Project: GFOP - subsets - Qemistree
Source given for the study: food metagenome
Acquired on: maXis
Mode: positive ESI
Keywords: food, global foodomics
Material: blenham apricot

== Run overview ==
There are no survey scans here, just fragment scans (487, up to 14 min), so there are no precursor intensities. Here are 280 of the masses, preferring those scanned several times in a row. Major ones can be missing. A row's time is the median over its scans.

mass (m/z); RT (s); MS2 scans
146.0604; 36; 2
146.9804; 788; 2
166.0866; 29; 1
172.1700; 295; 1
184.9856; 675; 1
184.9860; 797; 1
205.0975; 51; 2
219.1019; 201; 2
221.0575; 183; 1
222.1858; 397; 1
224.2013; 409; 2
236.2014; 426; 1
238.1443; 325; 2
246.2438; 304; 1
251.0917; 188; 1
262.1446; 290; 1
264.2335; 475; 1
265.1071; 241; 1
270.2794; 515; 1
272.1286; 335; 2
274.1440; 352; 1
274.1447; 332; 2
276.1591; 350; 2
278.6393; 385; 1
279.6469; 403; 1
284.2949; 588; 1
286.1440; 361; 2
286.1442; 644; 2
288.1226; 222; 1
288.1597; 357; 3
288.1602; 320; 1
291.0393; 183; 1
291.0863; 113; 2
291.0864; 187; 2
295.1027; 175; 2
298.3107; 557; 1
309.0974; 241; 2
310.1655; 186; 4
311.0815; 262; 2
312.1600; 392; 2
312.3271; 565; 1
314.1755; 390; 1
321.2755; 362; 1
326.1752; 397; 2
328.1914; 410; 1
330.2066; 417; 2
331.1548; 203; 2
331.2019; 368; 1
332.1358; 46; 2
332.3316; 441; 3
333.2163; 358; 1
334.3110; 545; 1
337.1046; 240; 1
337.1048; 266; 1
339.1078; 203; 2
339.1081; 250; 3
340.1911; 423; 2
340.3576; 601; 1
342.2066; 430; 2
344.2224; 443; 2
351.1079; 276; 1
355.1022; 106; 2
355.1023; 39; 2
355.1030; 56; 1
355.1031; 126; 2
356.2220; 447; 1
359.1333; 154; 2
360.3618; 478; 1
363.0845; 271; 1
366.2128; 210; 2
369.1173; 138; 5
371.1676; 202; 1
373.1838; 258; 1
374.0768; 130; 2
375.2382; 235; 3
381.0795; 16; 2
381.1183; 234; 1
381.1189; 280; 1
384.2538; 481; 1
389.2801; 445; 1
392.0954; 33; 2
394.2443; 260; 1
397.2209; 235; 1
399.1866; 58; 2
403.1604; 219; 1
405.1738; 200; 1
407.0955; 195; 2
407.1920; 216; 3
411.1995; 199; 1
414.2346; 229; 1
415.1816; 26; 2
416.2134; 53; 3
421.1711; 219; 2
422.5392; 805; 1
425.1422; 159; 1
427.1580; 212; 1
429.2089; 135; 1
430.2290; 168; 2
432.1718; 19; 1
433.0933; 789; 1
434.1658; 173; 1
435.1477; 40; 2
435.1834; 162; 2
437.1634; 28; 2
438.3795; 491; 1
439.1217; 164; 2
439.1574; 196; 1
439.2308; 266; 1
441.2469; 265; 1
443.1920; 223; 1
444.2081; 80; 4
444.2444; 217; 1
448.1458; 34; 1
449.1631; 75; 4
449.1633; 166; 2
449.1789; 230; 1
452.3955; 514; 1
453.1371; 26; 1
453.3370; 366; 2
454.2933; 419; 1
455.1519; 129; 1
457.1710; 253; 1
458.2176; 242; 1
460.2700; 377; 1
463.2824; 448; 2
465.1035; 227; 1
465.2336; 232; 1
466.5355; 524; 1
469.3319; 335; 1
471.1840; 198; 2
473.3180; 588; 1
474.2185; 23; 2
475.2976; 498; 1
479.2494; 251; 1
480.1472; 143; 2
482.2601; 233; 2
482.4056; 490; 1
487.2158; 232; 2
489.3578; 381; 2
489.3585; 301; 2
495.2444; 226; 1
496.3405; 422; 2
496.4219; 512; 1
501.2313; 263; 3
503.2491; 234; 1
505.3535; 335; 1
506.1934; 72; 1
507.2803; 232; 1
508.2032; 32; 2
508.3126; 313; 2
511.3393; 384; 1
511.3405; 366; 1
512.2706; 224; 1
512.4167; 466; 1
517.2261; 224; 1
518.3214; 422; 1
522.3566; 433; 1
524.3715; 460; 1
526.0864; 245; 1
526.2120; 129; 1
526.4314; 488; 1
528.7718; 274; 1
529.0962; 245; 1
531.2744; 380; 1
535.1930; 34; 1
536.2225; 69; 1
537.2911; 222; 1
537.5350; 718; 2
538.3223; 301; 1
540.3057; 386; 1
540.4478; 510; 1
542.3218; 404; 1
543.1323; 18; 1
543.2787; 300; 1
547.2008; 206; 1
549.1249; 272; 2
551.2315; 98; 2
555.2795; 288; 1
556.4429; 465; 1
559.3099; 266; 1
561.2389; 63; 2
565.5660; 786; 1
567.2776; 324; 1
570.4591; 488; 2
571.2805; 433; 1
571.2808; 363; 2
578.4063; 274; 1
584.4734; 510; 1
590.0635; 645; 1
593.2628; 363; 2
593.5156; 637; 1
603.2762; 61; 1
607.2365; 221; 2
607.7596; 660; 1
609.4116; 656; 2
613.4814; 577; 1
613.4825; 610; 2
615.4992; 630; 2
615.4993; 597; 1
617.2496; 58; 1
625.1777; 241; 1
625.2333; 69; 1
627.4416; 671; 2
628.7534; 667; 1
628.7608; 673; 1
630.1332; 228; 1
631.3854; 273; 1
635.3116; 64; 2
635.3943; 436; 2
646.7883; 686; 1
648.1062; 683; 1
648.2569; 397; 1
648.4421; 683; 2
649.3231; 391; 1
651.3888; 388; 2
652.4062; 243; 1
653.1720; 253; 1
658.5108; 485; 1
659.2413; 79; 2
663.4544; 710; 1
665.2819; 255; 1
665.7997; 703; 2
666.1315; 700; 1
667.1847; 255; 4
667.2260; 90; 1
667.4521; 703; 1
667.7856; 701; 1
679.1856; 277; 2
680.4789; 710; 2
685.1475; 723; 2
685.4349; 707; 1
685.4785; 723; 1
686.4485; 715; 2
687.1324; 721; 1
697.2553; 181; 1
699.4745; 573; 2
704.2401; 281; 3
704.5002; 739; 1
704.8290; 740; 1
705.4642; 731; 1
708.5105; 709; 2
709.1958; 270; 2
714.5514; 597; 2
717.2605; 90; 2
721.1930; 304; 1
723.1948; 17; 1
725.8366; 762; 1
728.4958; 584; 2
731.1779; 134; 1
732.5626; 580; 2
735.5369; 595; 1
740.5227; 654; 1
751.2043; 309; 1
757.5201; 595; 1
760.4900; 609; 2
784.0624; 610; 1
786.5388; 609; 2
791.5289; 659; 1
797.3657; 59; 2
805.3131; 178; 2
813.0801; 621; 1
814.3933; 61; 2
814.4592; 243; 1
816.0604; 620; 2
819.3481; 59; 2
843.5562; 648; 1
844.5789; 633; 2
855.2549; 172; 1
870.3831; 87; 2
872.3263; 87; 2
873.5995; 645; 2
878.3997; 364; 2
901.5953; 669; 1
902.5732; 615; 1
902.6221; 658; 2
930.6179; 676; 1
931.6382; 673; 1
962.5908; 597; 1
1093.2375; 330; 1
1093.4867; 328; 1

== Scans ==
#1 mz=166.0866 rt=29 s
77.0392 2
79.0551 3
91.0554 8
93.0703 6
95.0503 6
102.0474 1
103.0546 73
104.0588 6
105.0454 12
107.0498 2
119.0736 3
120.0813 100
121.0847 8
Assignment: Level 2: Phenylalanine | C9H11NO2 | [M+H]+ | NC(Cc1ccccc1)C(=O)O.
Fragment ions: m/z 120.0813 C8H10N+ phenylalanine immonium; m/z 103.0546 C8H7+ loss of CH5NO2; m/z 95.0503 C6H7O+ loss of C3H5NO; m/z 93.0703 C7H9+ (piece *Cc1ccccc1); m/z 91.0554 C7H7+ benzyl/tropylium; m/z 79.0551 C6H7+ (piece *c1ccccc1)

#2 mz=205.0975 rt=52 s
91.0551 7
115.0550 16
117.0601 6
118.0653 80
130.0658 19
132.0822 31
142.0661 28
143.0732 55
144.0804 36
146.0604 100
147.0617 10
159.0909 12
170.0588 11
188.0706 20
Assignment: C11H12N2O2, seen as [M+H]+. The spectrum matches Tryptophan, NC(Cc1c[nH]c2ccccc12)C(=O)O (MSI level 2).
Fragment ions: m/z 188.0706 C11H10NO2+ loss of NH3; m/z 146.0604 C9H8NO+ loss of C2H5NO; m/z 144.0804 C10H10N+ loss of CH3NO2; m/z 143.0732 C10H9N+•; m/z 142.0661 C10H8N+ loss of CH5NO2; m/z 130.0658 C9H8N+ indolylmethyl (quinolinium); m/z 118.0653 C8H8N+ (piece *c1c[nH]c2ccccc12); m/z 115.0550 C9H7+ loss of C2H6N2O2; m/z 91.0551 C7H7+

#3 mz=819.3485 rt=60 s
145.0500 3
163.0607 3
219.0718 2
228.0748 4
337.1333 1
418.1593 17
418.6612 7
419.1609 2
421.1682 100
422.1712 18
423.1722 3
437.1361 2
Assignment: Tentatively CCCCOC1OC(CO)C(OC2OC(CO)C(O)C(O)C2O)C(O)C1O or a related isomer (C16H30O11, [2M+Na]+). This ion alone may not settle the call.
Fragment ions: m/z 421.1682 C16H30NaO11+

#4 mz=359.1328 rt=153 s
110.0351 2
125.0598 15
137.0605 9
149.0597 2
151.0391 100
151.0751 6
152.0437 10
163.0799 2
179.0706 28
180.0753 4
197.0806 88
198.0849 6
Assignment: Tentatively COc1cc(C(=O)CCOC2OC(CO)C(O)C(O)C2O)ccc1O or a related isomer (C16H22O9, [M+H]+).
Ranked candidates for C16H22O9 [M+H]+: 0.15 COc1cc(C(=O)CCOC2OC(CO)C(O)C(O)C2O)ccc1O; 0.85 not listed
Fragment ions: m/z 197.0806 C10H13O4+; m/z 179.0706 C10H11O3+; m/z 151.0751 C9H11O2+; m/z 151.0391 C8H7O3+; m/z 137.0605 C8H9O2+; m/z 125.0598 C7H9O2+

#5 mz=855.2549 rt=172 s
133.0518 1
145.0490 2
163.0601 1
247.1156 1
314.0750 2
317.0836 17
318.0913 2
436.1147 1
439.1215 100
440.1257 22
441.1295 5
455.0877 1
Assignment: Tentatively O=C(OC1OC(COC2OCC(O)C(O)C2O)C(O)C(O)C1O)c1ccccc1 or a related isomer (C18H24O11, [2M+Na]+). This ion alone may not settle the call.
Fragment ions: m/z 439.1215 C18H24NaO11+

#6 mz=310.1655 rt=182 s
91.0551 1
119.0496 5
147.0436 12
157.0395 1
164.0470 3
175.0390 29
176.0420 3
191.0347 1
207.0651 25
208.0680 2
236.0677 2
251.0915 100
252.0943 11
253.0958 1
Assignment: [M]+, C16H24NO5, COc1cc(C=CC(=O)OCC[N+](C)(C)C)cc(OC)c1O, Sinapine [level 2] Regioisomers cannot be ruled out by MS2.
Fragment ions: m/z 251.0915 C13H15O5+ (piece *CCOC(=O)C=Cc1cc(OC)c(O)c(OC)c1); m/z 207.0651 C11H11O4+ (piece *C(=O)C=Cc1cc(OC)c(O)c(OC)c1); m/z 147.0436 C9H7O2+ coumaroyl acylium; m/z 119.0496 C8H7O+

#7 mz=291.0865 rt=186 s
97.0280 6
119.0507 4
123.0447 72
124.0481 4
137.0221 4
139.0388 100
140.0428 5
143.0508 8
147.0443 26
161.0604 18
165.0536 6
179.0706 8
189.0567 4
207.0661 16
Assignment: C15H14O6, seen as [M+H]+. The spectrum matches epicatechin, Oc1cc(O)c2c(c1)OC(c1ccc(O)c(O)c1)C(O)C2 (MSI level 2). Ambiguous: 3`,4,4`,5,7-Pentahydroxyflavan (Oc1cc(O)c2c(c1)OC(c1ccc(O)c(O)c1)CC2O) fits too.
Fragment ions: m/z 207.0661 C11H11O4+ loss of C4H4O2; m/z 179.0706 C10H11O3+; m/z 161.0604 C10H9O2+; m/z 147.0443 C9H7O2+; m/z 139.0388 C7H7O3+; m/z 123.0447 C7H7O2+

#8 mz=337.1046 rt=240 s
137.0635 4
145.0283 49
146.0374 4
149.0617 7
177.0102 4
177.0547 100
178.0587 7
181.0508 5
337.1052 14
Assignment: Likely p-Hydroxyphenethyl trans-ferulate, COc1cc(C=CC(=O)OCCc2ccc(O)cc2)ccc1O or a close isomer (C18H18O5, [M+Na]+).
Fragment ions: m/z 337.1052 C18H18NaO5+ (precursor); m/z 181.0508 C9H9O4+; m/z 177.0547 C10H9O3+; m/z 145.0283 C9H5O2+

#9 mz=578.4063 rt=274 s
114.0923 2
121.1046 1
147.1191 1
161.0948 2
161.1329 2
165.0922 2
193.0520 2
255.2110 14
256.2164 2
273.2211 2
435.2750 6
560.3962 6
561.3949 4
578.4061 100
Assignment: Tentatively CC1CCC2(NC1)OC1CC3C4CCC5CC(OC6OC(CO)C(O)C(O)C6O)CCC5(C)C4CCC3(C)C1C2C or a related isomer (C33H55NO7, [M+H]+).
Fragment ions: m/z 578.4061 C33H56NO7+ (precursor); m/z 560.3962 C33H54NO6+ loss of H2O; m/z 435.2750 C25H39O6+; m/z 255.2110 C19H27+; m/z 193.0520 C13H7NO+•; m/z 165.0922 C10H13O2+; m/z 161.1329 C12H17+; m/z 114.0923 C6H12NO+

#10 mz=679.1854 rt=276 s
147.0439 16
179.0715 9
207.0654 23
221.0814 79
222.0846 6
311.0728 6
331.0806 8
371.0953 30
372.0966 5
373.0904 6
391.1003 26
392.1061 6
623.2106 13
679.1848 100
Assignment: Tentatively CC(=O)OCC1OC(OC2(COC(C)=O)OC(CO)C(O)C2OC(=O)C=Cc2ccc(O)cc2)C(O)C(OC(C)=O)C1OC(C)=O or a related isomer (C29H36O17, [M+Na]+).
Fragment ions: m/z 679.1848 C29H36NaO17+ (precursor); m/z 391.1003 C17H20NaO9+; m/z 373.0904 C17H18NaO8+; m/z 371.0953 C14H20NaO10+; m/z 331.0806 C15H16NaO7+; m/z 221.0814 C12H13O4+; m/z 207.0654 C11H11O4+; m/z 179.0715 C10H11O3+; m/z 147.0439 C9H7O2+

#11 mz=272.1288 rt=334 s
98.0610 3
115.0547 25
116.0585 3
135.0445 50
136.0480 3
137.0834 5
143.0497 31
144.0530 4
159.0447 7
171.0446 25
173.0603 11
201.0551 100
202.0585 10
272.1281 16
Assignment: [M+H]+ of Piperyline (C16H17NO3); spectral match. C(=O)(C=CC=Cc1ccc2c(c1)OCO2)N1CCCC1.
Fragment ions: m/z 272.1281 C16H18NO3+ (precursor); m/z 201.0551 C12H9O3+ (piece *C(=O)C=CC=Cc1ccc2c(c1)OCO2); m/z 173.0603 C11H9O2+ (piece *C=CC=Cc1ccc2c(c1)OCO2); m/z 171.0446 C11H7O2+; m/z 159.0447 C10H7O2+; m/z 143.0497 C10H7O+; m/z 135.0445 C8H7O2+; m/z 115.0547 C9H7+; m/z 98.0610 C5H8NO+ (piece *C(=O)N1CCCC1)

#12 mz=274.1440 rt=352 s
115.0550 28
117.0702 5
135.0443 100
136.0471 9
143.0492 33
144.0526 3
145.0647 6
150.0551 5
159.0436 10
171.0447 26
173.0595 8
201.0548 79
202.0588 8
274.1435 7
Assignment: C16H19NO3, seen as [M+H]+. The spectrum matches Piperlonguminine, C(=CC=Cc1ccc2c(c1)OCO2)C(=O)NCC(C)C (MSI level 2).
Fragment ions: m/z 274.1435 C16H20NO3+ (precursor); m/z 201.0548 C12H9O3+ (piece *C(=O)C=CC=Cc1ccc2c(c1)OCO2); m/z 173.0595 C11H9O2+ (piece *C=CC=Cc1ccc2c(c1)OCO2); m/z 171.0447 C11H7O2+; m/z 159.0436 C10H7O2+; m/z 150.0551 C8H8NO2+; m/z 145.0647 C10H9O+; m/z 143.0492 C10H7O+; m/z 135.0443 C8H7O2+; m/z 117.0702 C9H9+; m/z 115.0550 C9H7+

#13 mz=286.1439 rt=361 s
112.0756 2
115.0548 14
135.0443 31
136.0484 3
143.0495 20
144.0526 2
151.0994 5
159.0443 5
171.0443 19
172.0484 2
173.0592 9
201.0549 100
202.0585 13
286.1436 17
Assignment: C17H19NO3, seen as [M+H]+. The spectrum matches Piperine, O=C(C=CC=Cc1ccc2c(c1)OCO2)N1CCCCC1 (MSI level 2).
Fragment ions: m/z 286.1436 C17H20NO3+ (precursor); m/z 201.0549 C12H9O3+ (piece *C(=O)C=CC=Cc1ccc2c(c1)OCO2); m/z 171.0443 C11H7O2+; m/z 159.0443 C10H7O2+; m/z 143.0495 C10H7O+; m/z 135.0443 C8H7O2+; m/z 115.0548 C9H7+

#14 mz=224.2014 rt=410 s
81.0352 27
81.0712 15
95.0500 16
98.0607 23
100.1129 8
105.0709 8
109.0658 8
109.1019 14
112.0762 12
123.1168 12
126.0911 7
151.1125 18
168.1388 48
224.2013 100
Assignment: Likely the lipid FA 10:2 amide of isobutylamine (C14H25NO, [M+H]+).
Fragment ions: m/z 224.2013 C14H26NO+ (precursor); m/z 168.1388 C10H18NO+ loss of C4H8; m/z 151.1125 C10H15O+ loss of C4H11N; m/z 126.0911 C7H12NO+ loss of C7H14; m/z 123.1168 C9H15+; m/z 112.0762 C6H10NO+; m/z 109.1019 C8H13+; m/z 109.0658 C7H9O+; m/z 105.0709 C8H9+; m/z 100.1129 C6H14N+; m/z 98.0607 C5H8NO+; m/z 95.0500 C6H7O+

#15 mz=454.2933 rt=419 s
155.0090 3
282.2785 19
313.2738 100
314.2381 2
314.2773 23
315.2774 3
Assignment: Lipid: LPE 16:0 (C21H44NO7P, [M+H]+).
Fragment ions: m/z 313.2738 C19H37O3+

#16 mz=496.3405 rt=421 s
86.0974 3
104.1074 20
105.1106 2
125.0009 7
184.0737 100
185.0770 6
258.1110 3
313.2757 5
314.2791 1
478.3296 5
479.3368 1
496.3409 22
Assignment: [M+H]+ of LPC 16:0, C24H50NO7P (rule-based lipid annotation). Branching and the place of the chain on the backbone are not determined.
Fragment ions: m/z 496.3409 C24H51NO7P+ (precursor); m/z 478.3296 C24H49NO6P+ loss of H2O; m/z 313.2757 C19H37O3+; m/z 184.0737 C5H15NO4P+; m/z 125.0009 C2H6O4P+; m/z 104.1074 C5H14NO+

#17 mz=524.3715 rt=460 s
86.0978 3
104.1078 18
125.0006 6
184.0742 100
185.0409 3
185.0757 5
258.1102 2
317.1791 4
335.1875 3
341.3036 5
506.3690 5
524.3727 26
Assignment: Level 3: LPC 18:0 | C26H54NO7P | [M+H]+. Branching and the place of the chain on the backbone are not determined.
Fragment ions: m/z 524.3727 C26H55NO7P+ (precursor); m/z 184.0742 C5H15NO4P+; m/z 125.0006 C2H6O4P+; m/z 104.1078 C5H14NO+

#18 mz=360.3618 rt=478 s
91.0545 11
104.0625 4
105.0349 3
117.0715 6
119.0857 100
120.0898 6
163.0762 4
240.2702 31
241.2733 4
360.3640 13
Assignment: Tentatively (4-ethylphenyl)methyl-dimethyl-tetradecylazanium, CCCCCCCCCCCCCC[N+](C)(C)Cc1ccc(CC)cc1 or a related isomer (C25H46N, [M]+). Class: Benzene and substituted derivatives.
Fragment ions: m/z 360.3640 C25H46N+ (precursor); m/z 240.2702 C16H34N+; m/z 119.0857 C9H11+; m/z 91.0545 C7H7+

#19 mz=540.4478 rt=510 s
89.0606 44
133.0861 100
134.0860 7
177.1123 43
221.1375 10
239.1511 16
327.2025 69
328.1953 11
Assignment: Tentatively CCCCCCCCCCCCCCOCCOCCOCCOCCOCCOCCOCCO or a related isomer (C28H58O8, [M+NH4]+). Class: Organooxygen compounds.
Fragment ions: m/z 327.2025 C14H31O8+

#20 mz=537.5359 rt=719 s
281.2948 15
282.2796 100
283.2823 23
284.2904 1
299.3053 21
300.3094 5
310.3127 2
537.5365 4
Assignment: Tentatively N-[2-(hexadecanoylamino)ethyl]hexadecanamide, CCCCCCCCCCCCCCCC(=O)NCCNC(=O)CCCCCCCCCCCCCCC or a related isomer (C34H68N2O2, [M+H]+). Class: Fatty Acyls.
Fragment ions: m/z 537.5365 C34H69N2O2+ (precursor); m/z 282.2796 C18H36NO+

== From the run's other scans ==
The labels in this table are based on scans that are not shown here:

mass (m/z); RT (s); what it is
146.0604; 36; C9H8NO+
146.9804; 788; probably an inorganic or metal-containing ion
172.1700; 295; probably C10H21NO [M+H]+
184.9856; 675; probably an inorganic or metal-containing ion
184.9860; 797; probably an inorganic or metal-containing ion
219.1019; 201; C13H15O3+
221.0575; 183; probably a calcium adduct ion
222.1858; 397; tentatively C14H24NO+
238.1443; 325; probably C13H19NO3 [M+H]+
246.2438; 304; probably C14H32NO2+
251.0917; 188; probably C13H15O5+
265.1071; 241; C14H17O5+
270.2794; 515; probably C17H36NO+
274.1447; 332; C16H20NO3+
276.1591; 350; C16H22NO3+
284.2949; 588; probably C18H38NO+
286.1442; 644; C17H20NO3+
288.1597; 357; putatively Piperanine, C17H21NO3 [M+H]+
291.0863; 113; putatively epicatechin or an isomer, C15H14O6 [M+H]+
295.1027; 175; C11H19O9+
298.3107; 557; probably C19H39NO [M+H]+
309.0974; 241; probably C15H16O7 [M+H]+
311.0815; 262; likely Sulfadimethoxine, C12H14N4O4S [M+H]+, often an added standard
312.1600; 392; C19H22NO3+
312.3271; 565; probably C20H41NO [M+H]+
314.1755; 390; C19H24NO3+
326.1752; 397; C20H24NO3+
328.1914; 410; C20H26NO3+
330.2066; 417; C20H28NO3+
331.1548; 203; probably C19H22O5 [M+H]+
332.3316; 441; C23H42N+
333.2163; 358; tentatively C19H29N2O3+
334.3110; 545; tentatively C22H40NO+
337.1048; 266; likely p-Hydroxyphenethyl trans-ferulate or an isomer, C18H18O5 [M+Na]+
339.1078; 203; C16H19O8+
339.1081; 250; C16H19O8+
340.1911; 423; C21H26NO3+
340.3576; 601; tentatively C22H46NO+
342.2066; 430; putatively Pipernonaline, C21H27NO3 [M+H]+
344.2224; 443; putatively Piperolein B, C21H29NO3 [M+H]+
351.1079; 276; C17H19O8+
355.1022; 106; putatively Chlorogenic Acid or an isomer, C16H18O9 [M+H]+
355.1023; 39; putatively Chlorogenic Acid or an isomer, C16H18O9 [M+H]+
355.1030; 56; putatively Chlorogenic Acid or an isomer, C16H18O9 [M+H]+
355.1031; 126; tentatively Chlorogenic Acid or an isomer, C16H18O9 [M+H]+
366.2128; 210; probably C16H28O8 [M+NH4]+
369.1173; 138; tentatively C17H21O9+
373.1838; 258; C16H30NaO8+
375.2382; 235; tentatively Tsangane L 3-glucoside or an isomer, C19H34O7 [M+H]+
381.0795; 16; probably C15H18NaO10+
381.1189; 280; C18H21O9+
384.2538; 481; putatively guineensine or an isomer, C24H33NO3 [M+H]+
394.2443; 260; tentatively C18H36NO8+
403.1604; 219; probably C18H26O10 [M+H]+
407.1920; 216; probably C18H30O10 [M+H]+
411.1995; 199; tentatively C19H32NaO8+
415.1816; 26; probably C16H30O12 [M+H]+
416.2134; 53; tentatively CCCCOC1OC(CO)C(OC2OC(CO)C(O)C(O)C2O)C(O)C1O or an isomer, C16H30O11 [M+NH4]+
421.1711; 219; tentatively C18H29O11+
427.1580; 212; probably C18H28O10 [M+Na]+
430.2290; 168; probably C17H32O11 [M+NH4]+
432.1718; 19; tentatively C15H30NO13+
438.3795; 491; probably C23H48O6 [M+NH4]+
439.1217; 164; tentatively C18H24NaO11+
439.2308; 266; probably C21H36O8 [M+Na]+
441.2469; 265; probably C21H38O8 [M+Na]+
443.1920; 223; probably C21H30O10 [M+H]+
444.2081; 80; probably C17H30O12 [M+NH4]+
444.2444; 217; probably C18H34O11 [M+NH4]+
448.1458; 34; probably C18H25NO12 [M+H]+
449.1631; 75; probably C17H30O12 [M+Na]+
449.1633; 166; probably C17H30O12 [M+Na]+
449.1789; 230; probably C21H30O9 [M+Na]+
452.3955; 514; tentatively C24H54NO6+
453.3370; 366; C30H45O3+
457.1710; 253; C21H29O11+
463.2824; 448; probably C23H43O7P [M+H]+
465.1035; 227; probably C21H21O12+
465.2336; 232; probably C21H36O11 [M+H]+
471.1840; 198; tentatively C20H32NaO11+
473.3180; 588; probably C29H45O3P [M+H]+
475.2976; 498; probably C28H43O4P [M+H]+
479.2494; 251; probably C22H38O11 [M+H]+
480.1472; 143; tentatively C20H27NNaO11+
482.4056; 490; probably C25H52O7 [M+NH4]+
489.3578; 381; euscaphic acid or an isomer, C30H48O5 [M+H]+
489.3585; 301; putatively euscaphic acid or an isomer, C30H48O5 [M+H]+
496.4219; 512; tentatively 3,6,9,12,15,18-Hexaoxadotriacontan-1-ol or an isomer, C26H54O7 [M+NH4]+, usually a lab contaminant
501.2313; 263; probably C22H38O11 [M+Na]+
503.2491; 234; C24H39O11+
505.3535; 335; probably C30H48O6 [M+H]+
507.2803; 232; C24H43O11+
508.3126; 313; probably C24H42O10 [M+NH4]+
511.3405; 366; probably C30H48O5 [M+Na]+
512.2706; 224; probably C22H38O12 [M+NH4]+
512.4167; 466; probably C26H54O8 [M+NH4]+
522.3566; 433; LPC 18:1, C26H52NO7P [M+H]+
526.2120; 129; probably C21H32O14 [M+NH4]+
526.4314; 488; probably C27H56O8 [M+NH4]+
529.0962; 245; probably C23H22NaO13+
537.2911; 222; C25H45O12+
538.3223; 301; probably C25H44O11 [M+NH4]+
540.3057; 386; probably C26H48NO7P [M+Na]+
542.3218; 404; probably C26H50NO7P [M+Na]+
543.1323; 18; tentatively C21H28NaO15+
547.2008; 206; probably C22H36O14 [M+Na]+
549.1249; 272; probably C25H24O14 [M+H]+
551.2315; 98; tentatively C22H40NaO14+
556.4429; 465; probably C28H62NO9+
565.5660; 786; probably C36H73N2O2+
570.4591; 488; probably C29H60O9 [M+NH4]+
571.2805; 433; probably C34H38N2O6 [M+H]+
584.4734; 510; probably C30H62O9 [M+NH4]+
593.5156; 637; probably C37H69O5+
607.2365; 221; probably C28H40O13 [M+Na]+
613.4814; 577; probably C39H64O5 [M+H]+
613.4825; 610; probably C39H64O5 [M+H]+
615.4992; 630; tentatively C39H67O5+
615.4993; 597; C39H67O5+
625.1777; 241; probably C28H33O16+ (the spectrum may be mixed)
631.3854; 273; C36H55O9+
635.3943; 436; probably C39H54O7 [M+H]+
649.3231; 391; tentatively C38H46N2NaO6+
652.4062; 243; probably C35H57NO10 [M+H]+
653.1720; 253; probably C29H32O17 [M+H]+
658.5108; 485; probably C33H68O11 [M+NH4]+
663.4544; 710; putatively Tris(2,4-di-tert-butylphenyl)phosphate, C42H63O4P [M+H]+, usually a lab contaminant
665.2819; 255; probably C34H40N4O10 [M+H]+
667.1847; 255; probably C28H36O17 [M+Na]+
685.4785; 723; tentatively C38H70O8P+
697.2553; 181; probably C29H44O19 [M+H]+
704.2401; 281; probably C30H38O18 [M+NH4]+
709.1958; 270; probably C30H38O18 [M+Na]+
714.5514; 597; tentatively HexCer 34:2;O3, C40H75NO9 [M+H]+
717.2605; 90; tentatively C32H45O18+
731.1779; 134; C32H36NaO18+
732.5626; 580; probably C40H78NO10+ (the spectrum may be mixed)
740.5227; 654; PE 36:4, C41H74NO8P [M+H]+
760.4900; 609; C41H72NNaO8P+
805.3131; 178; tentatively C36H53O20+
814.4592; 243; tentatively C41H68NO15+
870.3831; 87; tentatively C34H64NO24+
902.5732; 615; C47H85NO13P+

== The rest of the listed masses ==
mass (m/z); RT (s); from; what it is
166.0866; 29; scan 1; putatively Phenylalanine, C9H11NO2 [M+H]+
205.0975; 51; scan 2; putatively Tryptophan, C11H12N2O2 [M+H]+
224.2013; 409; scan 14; likely FA 10:2 amide of isobutylamine, C14H25NO [M+H]+
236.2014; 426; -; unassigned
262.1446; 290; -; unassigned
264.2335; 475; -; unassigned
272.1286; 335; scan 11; putatively Piperyline, C16H17NO3 [M+H]+
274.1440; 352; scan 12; putatively Piperlonguminine, C16H19NO3 [M+H]+
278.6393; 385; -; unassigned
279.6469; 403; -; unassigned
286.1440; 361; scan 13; putatively Piperine, C17H19NO3 [M+H]+
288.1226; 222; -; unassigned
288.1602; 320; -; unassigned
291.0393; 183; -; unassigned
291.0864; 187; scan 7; putatively epicatechin or an isomer, C15H14O6 [M+H]+
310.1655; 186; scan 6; putatively Sinapine, C16H24NO5 [M]+
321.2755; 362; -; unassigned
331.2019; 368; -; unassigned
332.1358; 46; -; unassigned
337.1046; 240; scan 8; likely p-Hydroxyphenethyl trans-ferulate or an isomer, C18H18O5 [M+Na]+
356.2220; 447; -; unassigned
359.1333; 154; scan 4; tentatively COc1cc(C(=O)CCOC2OC(CO)C(O)C(O)C2O)ccc1O or an isomer, C16H22O9 [M+H]+
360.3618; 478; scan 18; tentatively (4-ethylphenyl)methyl-dimethyl-tetradecylazanium or an isomer, C25H46N [M]+, usually a lab contaminant
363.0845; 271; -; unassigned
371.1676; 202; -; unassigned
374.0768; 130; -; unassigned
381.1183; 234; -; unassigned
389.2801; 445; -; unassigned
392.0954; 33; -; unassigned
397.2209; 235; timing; probably [M+Na]+ of the molecule that gives 375.2382 (tentatively Tsangane L 3-glucoside or an isomer)
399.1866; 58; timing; probably [M+H]+ of the molecule that gives 416.2134 (tentatively CCCCOC1OC(CO)C(OC2OC(CO)C(O)C(O)C2O)C(O)C1O or an isomer)
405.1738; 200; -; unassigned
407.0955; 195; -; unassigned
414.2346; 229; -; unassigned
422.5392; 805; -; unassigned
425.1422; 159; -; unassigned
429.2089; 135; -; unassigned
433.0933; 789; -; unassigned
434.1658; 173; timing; probably [M+NH4]+ of the molecule that gives 855.2549 (C18H24O11)
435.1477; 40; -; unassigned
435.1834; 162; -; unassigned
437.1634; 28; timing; probably [M+Na]+ of the molecule that gives 415.1816 (C16H30O12)
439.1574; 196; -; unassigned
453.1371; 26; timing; probably [M+K]+ of the molecule that gives 415.1816 (C16H30O12)
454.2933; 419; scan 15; LPE 16:0, C21H44NO7P [M+H]+
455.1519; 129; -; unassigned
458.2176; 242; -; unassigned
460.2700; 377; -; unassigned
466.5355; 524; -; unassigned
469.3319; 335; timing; probably [M+H-2H2O]+ of the molecule that gives 505.3535 (C30H48O6)
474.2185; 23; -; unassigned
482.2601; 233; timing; probably [M+NH4]+ of the molecule that gives 465.2336 (C21H36O11)
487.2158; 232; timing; probably [M+Na]+ of the molecule that gives 465.2336 (C21H36O11)
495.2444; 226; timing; probably [M+H]+ of the molecule that gives 512.2706 (C22H38O12)
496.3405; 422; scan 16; LPC 16:0, C24H50NO7P [M+H]+
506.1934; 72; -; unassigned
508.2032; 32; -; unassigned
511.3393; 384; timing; probably [M+Na]+ of the molecule that gives 489.3578 (euscaphic acid or an isomer)
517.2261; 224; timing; probably [M+Na]+ of the molecule that gives 512.2706 (C22H38O12)
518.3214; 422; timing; probably [M+Na]+ of the molecule that gives 496.3405 (LPC 16:0)
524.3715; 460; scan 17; LPC 18:0, C26H54NO7P [M+H]+
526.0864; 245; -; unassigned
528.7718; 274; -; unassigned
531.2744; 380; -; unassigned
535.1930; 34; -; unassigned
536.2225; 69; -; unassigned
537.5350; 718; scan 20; tentatively N-[2-(hexadecanoylamino)ethyl]hexadecanamide or an isomer, C34H68N2O2 [M+H]+, usually a lab contaminant
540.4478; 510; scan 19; tentatively CCCCCCCCCCCCCCOCCOCCOCCOCCOCCOCCOCCO or an isomer, C28H58O8 [M+NH4]+, usually a lab contaminant
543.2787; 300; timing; probably [M+Na]+ of the molecule that gives 538.3223 (C25H44O11)
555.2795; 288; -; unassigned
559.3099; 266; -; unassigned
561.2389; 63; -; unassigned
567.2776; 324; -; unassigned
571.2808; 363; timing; probably [2M+H]+ of the molecule that gives 286.1440 (putatively Piperine)
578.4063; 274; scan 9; tentatively CC1CCC2(NC1)OC1CC3C4CCC5CC(OC6OC(CO)C(O)C(O)C6O)CCC5(C)C4CCC3(C)C1C2C or an isomer, C33H55NO7 [M+H]+
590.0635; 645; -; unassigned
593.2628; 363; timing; probably [2M+Na]+ of the molecule that gives 286.1440 (putatively Piperine)
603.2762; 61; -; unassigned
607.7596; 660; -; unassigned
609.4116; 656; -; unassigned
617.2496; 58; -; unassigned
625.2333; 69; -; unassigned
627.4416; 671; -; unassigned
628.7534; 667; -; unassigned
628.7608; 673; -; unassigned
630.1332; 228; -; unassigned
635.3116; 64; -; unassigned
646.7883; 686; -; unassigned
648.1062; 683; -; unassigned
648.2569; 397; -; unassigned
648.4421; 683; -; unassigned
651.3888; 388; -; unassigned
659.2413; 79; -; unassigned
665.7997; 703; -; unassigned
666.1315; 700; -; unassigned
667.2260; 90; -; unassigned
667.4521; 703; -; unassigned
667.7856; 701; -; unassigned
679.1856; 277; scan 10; tentatively CC(=O)OCC1OC(OC2(COC(C)=O)OC(CO)C(O)C2OC(=O)C=Cc2ccc(O)cc2)C(O)C(OC(C)=O)C1OC(C)=O or an isomer, C29H36O17 [M+Na]+
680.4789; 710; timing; probably [M+NH4]+ of the molecule that gives 663.4544 (putatively Tris(2,4-di-tert-butylphenyl)phosphate), usually a lab contaminant
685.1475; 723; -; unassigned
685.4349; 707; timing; probably [M+Na]+ of the molecule that gives 663.4544 (putatively Tris(2,4-di-tert-butylphenyl)phosphate), usually a lab contaminant
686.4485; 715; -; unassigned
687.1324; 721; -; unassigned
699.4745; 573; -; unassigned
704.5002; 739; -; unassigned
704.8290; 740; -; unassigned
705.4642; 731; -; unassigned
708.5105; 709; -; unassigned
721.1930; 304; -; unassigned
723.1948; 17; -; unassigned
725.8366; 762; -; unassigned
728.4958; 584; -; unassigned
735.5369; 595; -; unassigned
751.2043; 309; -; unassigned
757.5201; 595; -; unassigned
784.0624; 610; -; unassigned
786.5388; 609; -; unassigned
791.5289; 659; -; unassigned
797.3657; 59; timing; probably [2M+H]+ of the molecule that gives 819.3481 (tentatively CCCCOC1OC(CO)C(OC2OC(CO)C(O)C(O)C2O)C(O)C1O or an isomer)
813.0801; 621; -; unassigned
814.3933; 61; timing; probably [2M+NH4]+ of the molecule that gives 819.3481 (tentatively CCCCOC1OC(CO)C(OC2OC(CO)C(O)C(O)C2O)C(O)C1O or an isomer)
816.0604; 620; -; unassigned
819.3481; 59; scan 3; tentatively CCCCOC1OC(CO)C(OC2OC(CO)C(O)C(O)C2O)C(O)C1O or an isomer, C16H30O11 [2M+Na]+
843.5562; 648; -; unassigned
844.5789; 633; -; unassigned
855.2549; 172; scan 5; tentatively O=C(OC1OC(COC2OCC(O)C(O)C2O)C(O)C(O)C1O)c1ccccc1 or an isomer, C18H24O11 [2M+Na]+
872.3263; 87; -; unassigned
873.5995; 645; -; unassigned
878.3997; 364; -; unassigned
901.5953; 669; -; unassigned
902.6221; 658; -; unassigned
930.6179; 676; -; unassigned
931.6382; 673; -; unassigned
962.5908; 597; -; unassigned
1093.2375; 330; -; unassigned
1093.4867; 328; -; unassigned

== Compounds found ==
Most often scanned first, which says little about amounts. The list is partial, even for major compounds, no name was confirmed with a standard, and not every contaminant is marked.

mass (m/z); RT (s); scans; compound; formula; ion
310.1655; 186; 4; putatively Sinapine; C16H24NO5; [M]+
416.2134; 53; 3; tentatively CCCCOC1OC(CO)C(OC2OC(CO)C(O)C(O)C2O)C(O)C1O or an isomer; C16H30O11; [M+NH4]+
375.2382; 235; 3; tentatively Tsangane L 3-glucoside or an isomer; C19H34O7; [M+H]+
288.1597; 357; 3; putatively Piperanine; C17H21NO3; [M+H]+
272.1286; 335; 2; putatively Piperyline; C16H17NO3; [M+H]+
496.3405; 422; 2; LPC 16:0; C24H50NO7P; [M+H]+
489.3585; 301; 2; putatively euscaphic acid or an isomer; C30H48O5; [M+H]+
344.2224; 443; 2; putatively Piperolein B; C21H29NO3; [M+H]+
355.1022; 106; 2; putatively Chlorogenic Acid or an isomer; C16H18O9; [M+H]+
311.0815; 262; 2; likely Sulfadimethoxine, often an added standard; C12H14N4O4S; [M+H]+
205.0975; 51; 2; putatively Tryptophan; C11H12N2O2; [M+H]+
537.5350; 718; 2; tentatively N-[2-(hexadecanoylamino)ethyl]hexadecanamide or an isomer, usually a lab contaminant; C34H68N2O2; [M+H]+
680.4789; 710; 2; putatively Tris(2,4-di-tert-butylphenyl)phosphate, usually a lab contaminant; C42H63O4P; probably [M+NH4]+
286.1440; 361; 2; putatively Piperine; C17H19NO3; [M+H]+
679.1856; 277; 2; tentatively CC(=O)OCC1OC(OC2(COC(C)=O)OC(CO)C(O)C2OC(=O)C=Cc2ccc(O)cc2)C(O)C(OC(C)=O)C1OC(C)=O or an isomer; C29H36O17; [M+Na]+
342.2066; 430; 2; putatively Pipernonaline; C21H27NO3; [M+H]+
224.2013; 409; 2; likely FA 10:2 amide of isobutylamine; C14H25NO; [M+H]+
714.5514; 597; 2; tentatively HexCer 34:2;O3; C40H75NO9; [M+H]+
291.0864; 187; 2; putatively epicatechin or an isomer; C15H14O6; [M+H]+
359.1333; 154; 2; tentatively COc1cc(C(=O)CCOC2OC(CO)C(O)C(O)C2O)ccc1O or an isomer; C16H22O9; [M+H]+
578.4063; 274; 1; tentatively CC1CCC2(NC1)OC1CC3C4CCC5CC(OC6OC(CO)C(O)C(O)C6O)CCC5(C)C4CCC3(C)C1C2C or an isomer; C33H55NO7; [M+H]+
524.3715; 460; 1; LPC 18:0; C26H54NO7P; [M+H]+
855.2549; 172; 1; tentatively O=C(OC1OC(COC2OCC(O)C(O)C2O)C(O)C(O)C1O)c1ccccc1 or an isomer; C18H24O11; [2M+Na]+
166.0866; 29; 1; putatively Phenylalanine; C9H11NO2; [M+H]+
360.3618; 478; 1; tentatively (4-ethylphenyl)methyl-dimethyl-tetradecylazanium or an isomer, usually a lab contaminant; C25H46N; [M]+
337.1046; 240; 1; likely p-Hydroxyphenethyl trans-ferulate or an isomer; C18H18O5; [M+Na]+
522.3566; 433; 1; LPC 18:1; C26H52NO7P; [M+H]+
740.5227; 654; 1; PE 36:4; C41H74NO8P; [M+H]+
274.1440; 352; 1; putatively Piperlonguminine; C16H19NO3; [M+H]+
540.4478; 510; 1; tentatively CCCCCCCCCCCCCCOCCOCCOCCOCCOCCOCCOCCO or an isomer, usually a lab contaminant; C28H58O8; [M+NH4]+
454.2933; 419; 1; LPE 16:0; C21H44NO7P; [M+H]+
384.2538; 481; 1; putatively guineensine or an isomer; C24H33NO3; [M+H]+
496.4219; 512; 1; tentatively 3,6,9,12,15,18-Hexaoxadotriacontan-1-ol or an isomer, usually a lab contaminant; C26H54O7; [M+NH4]+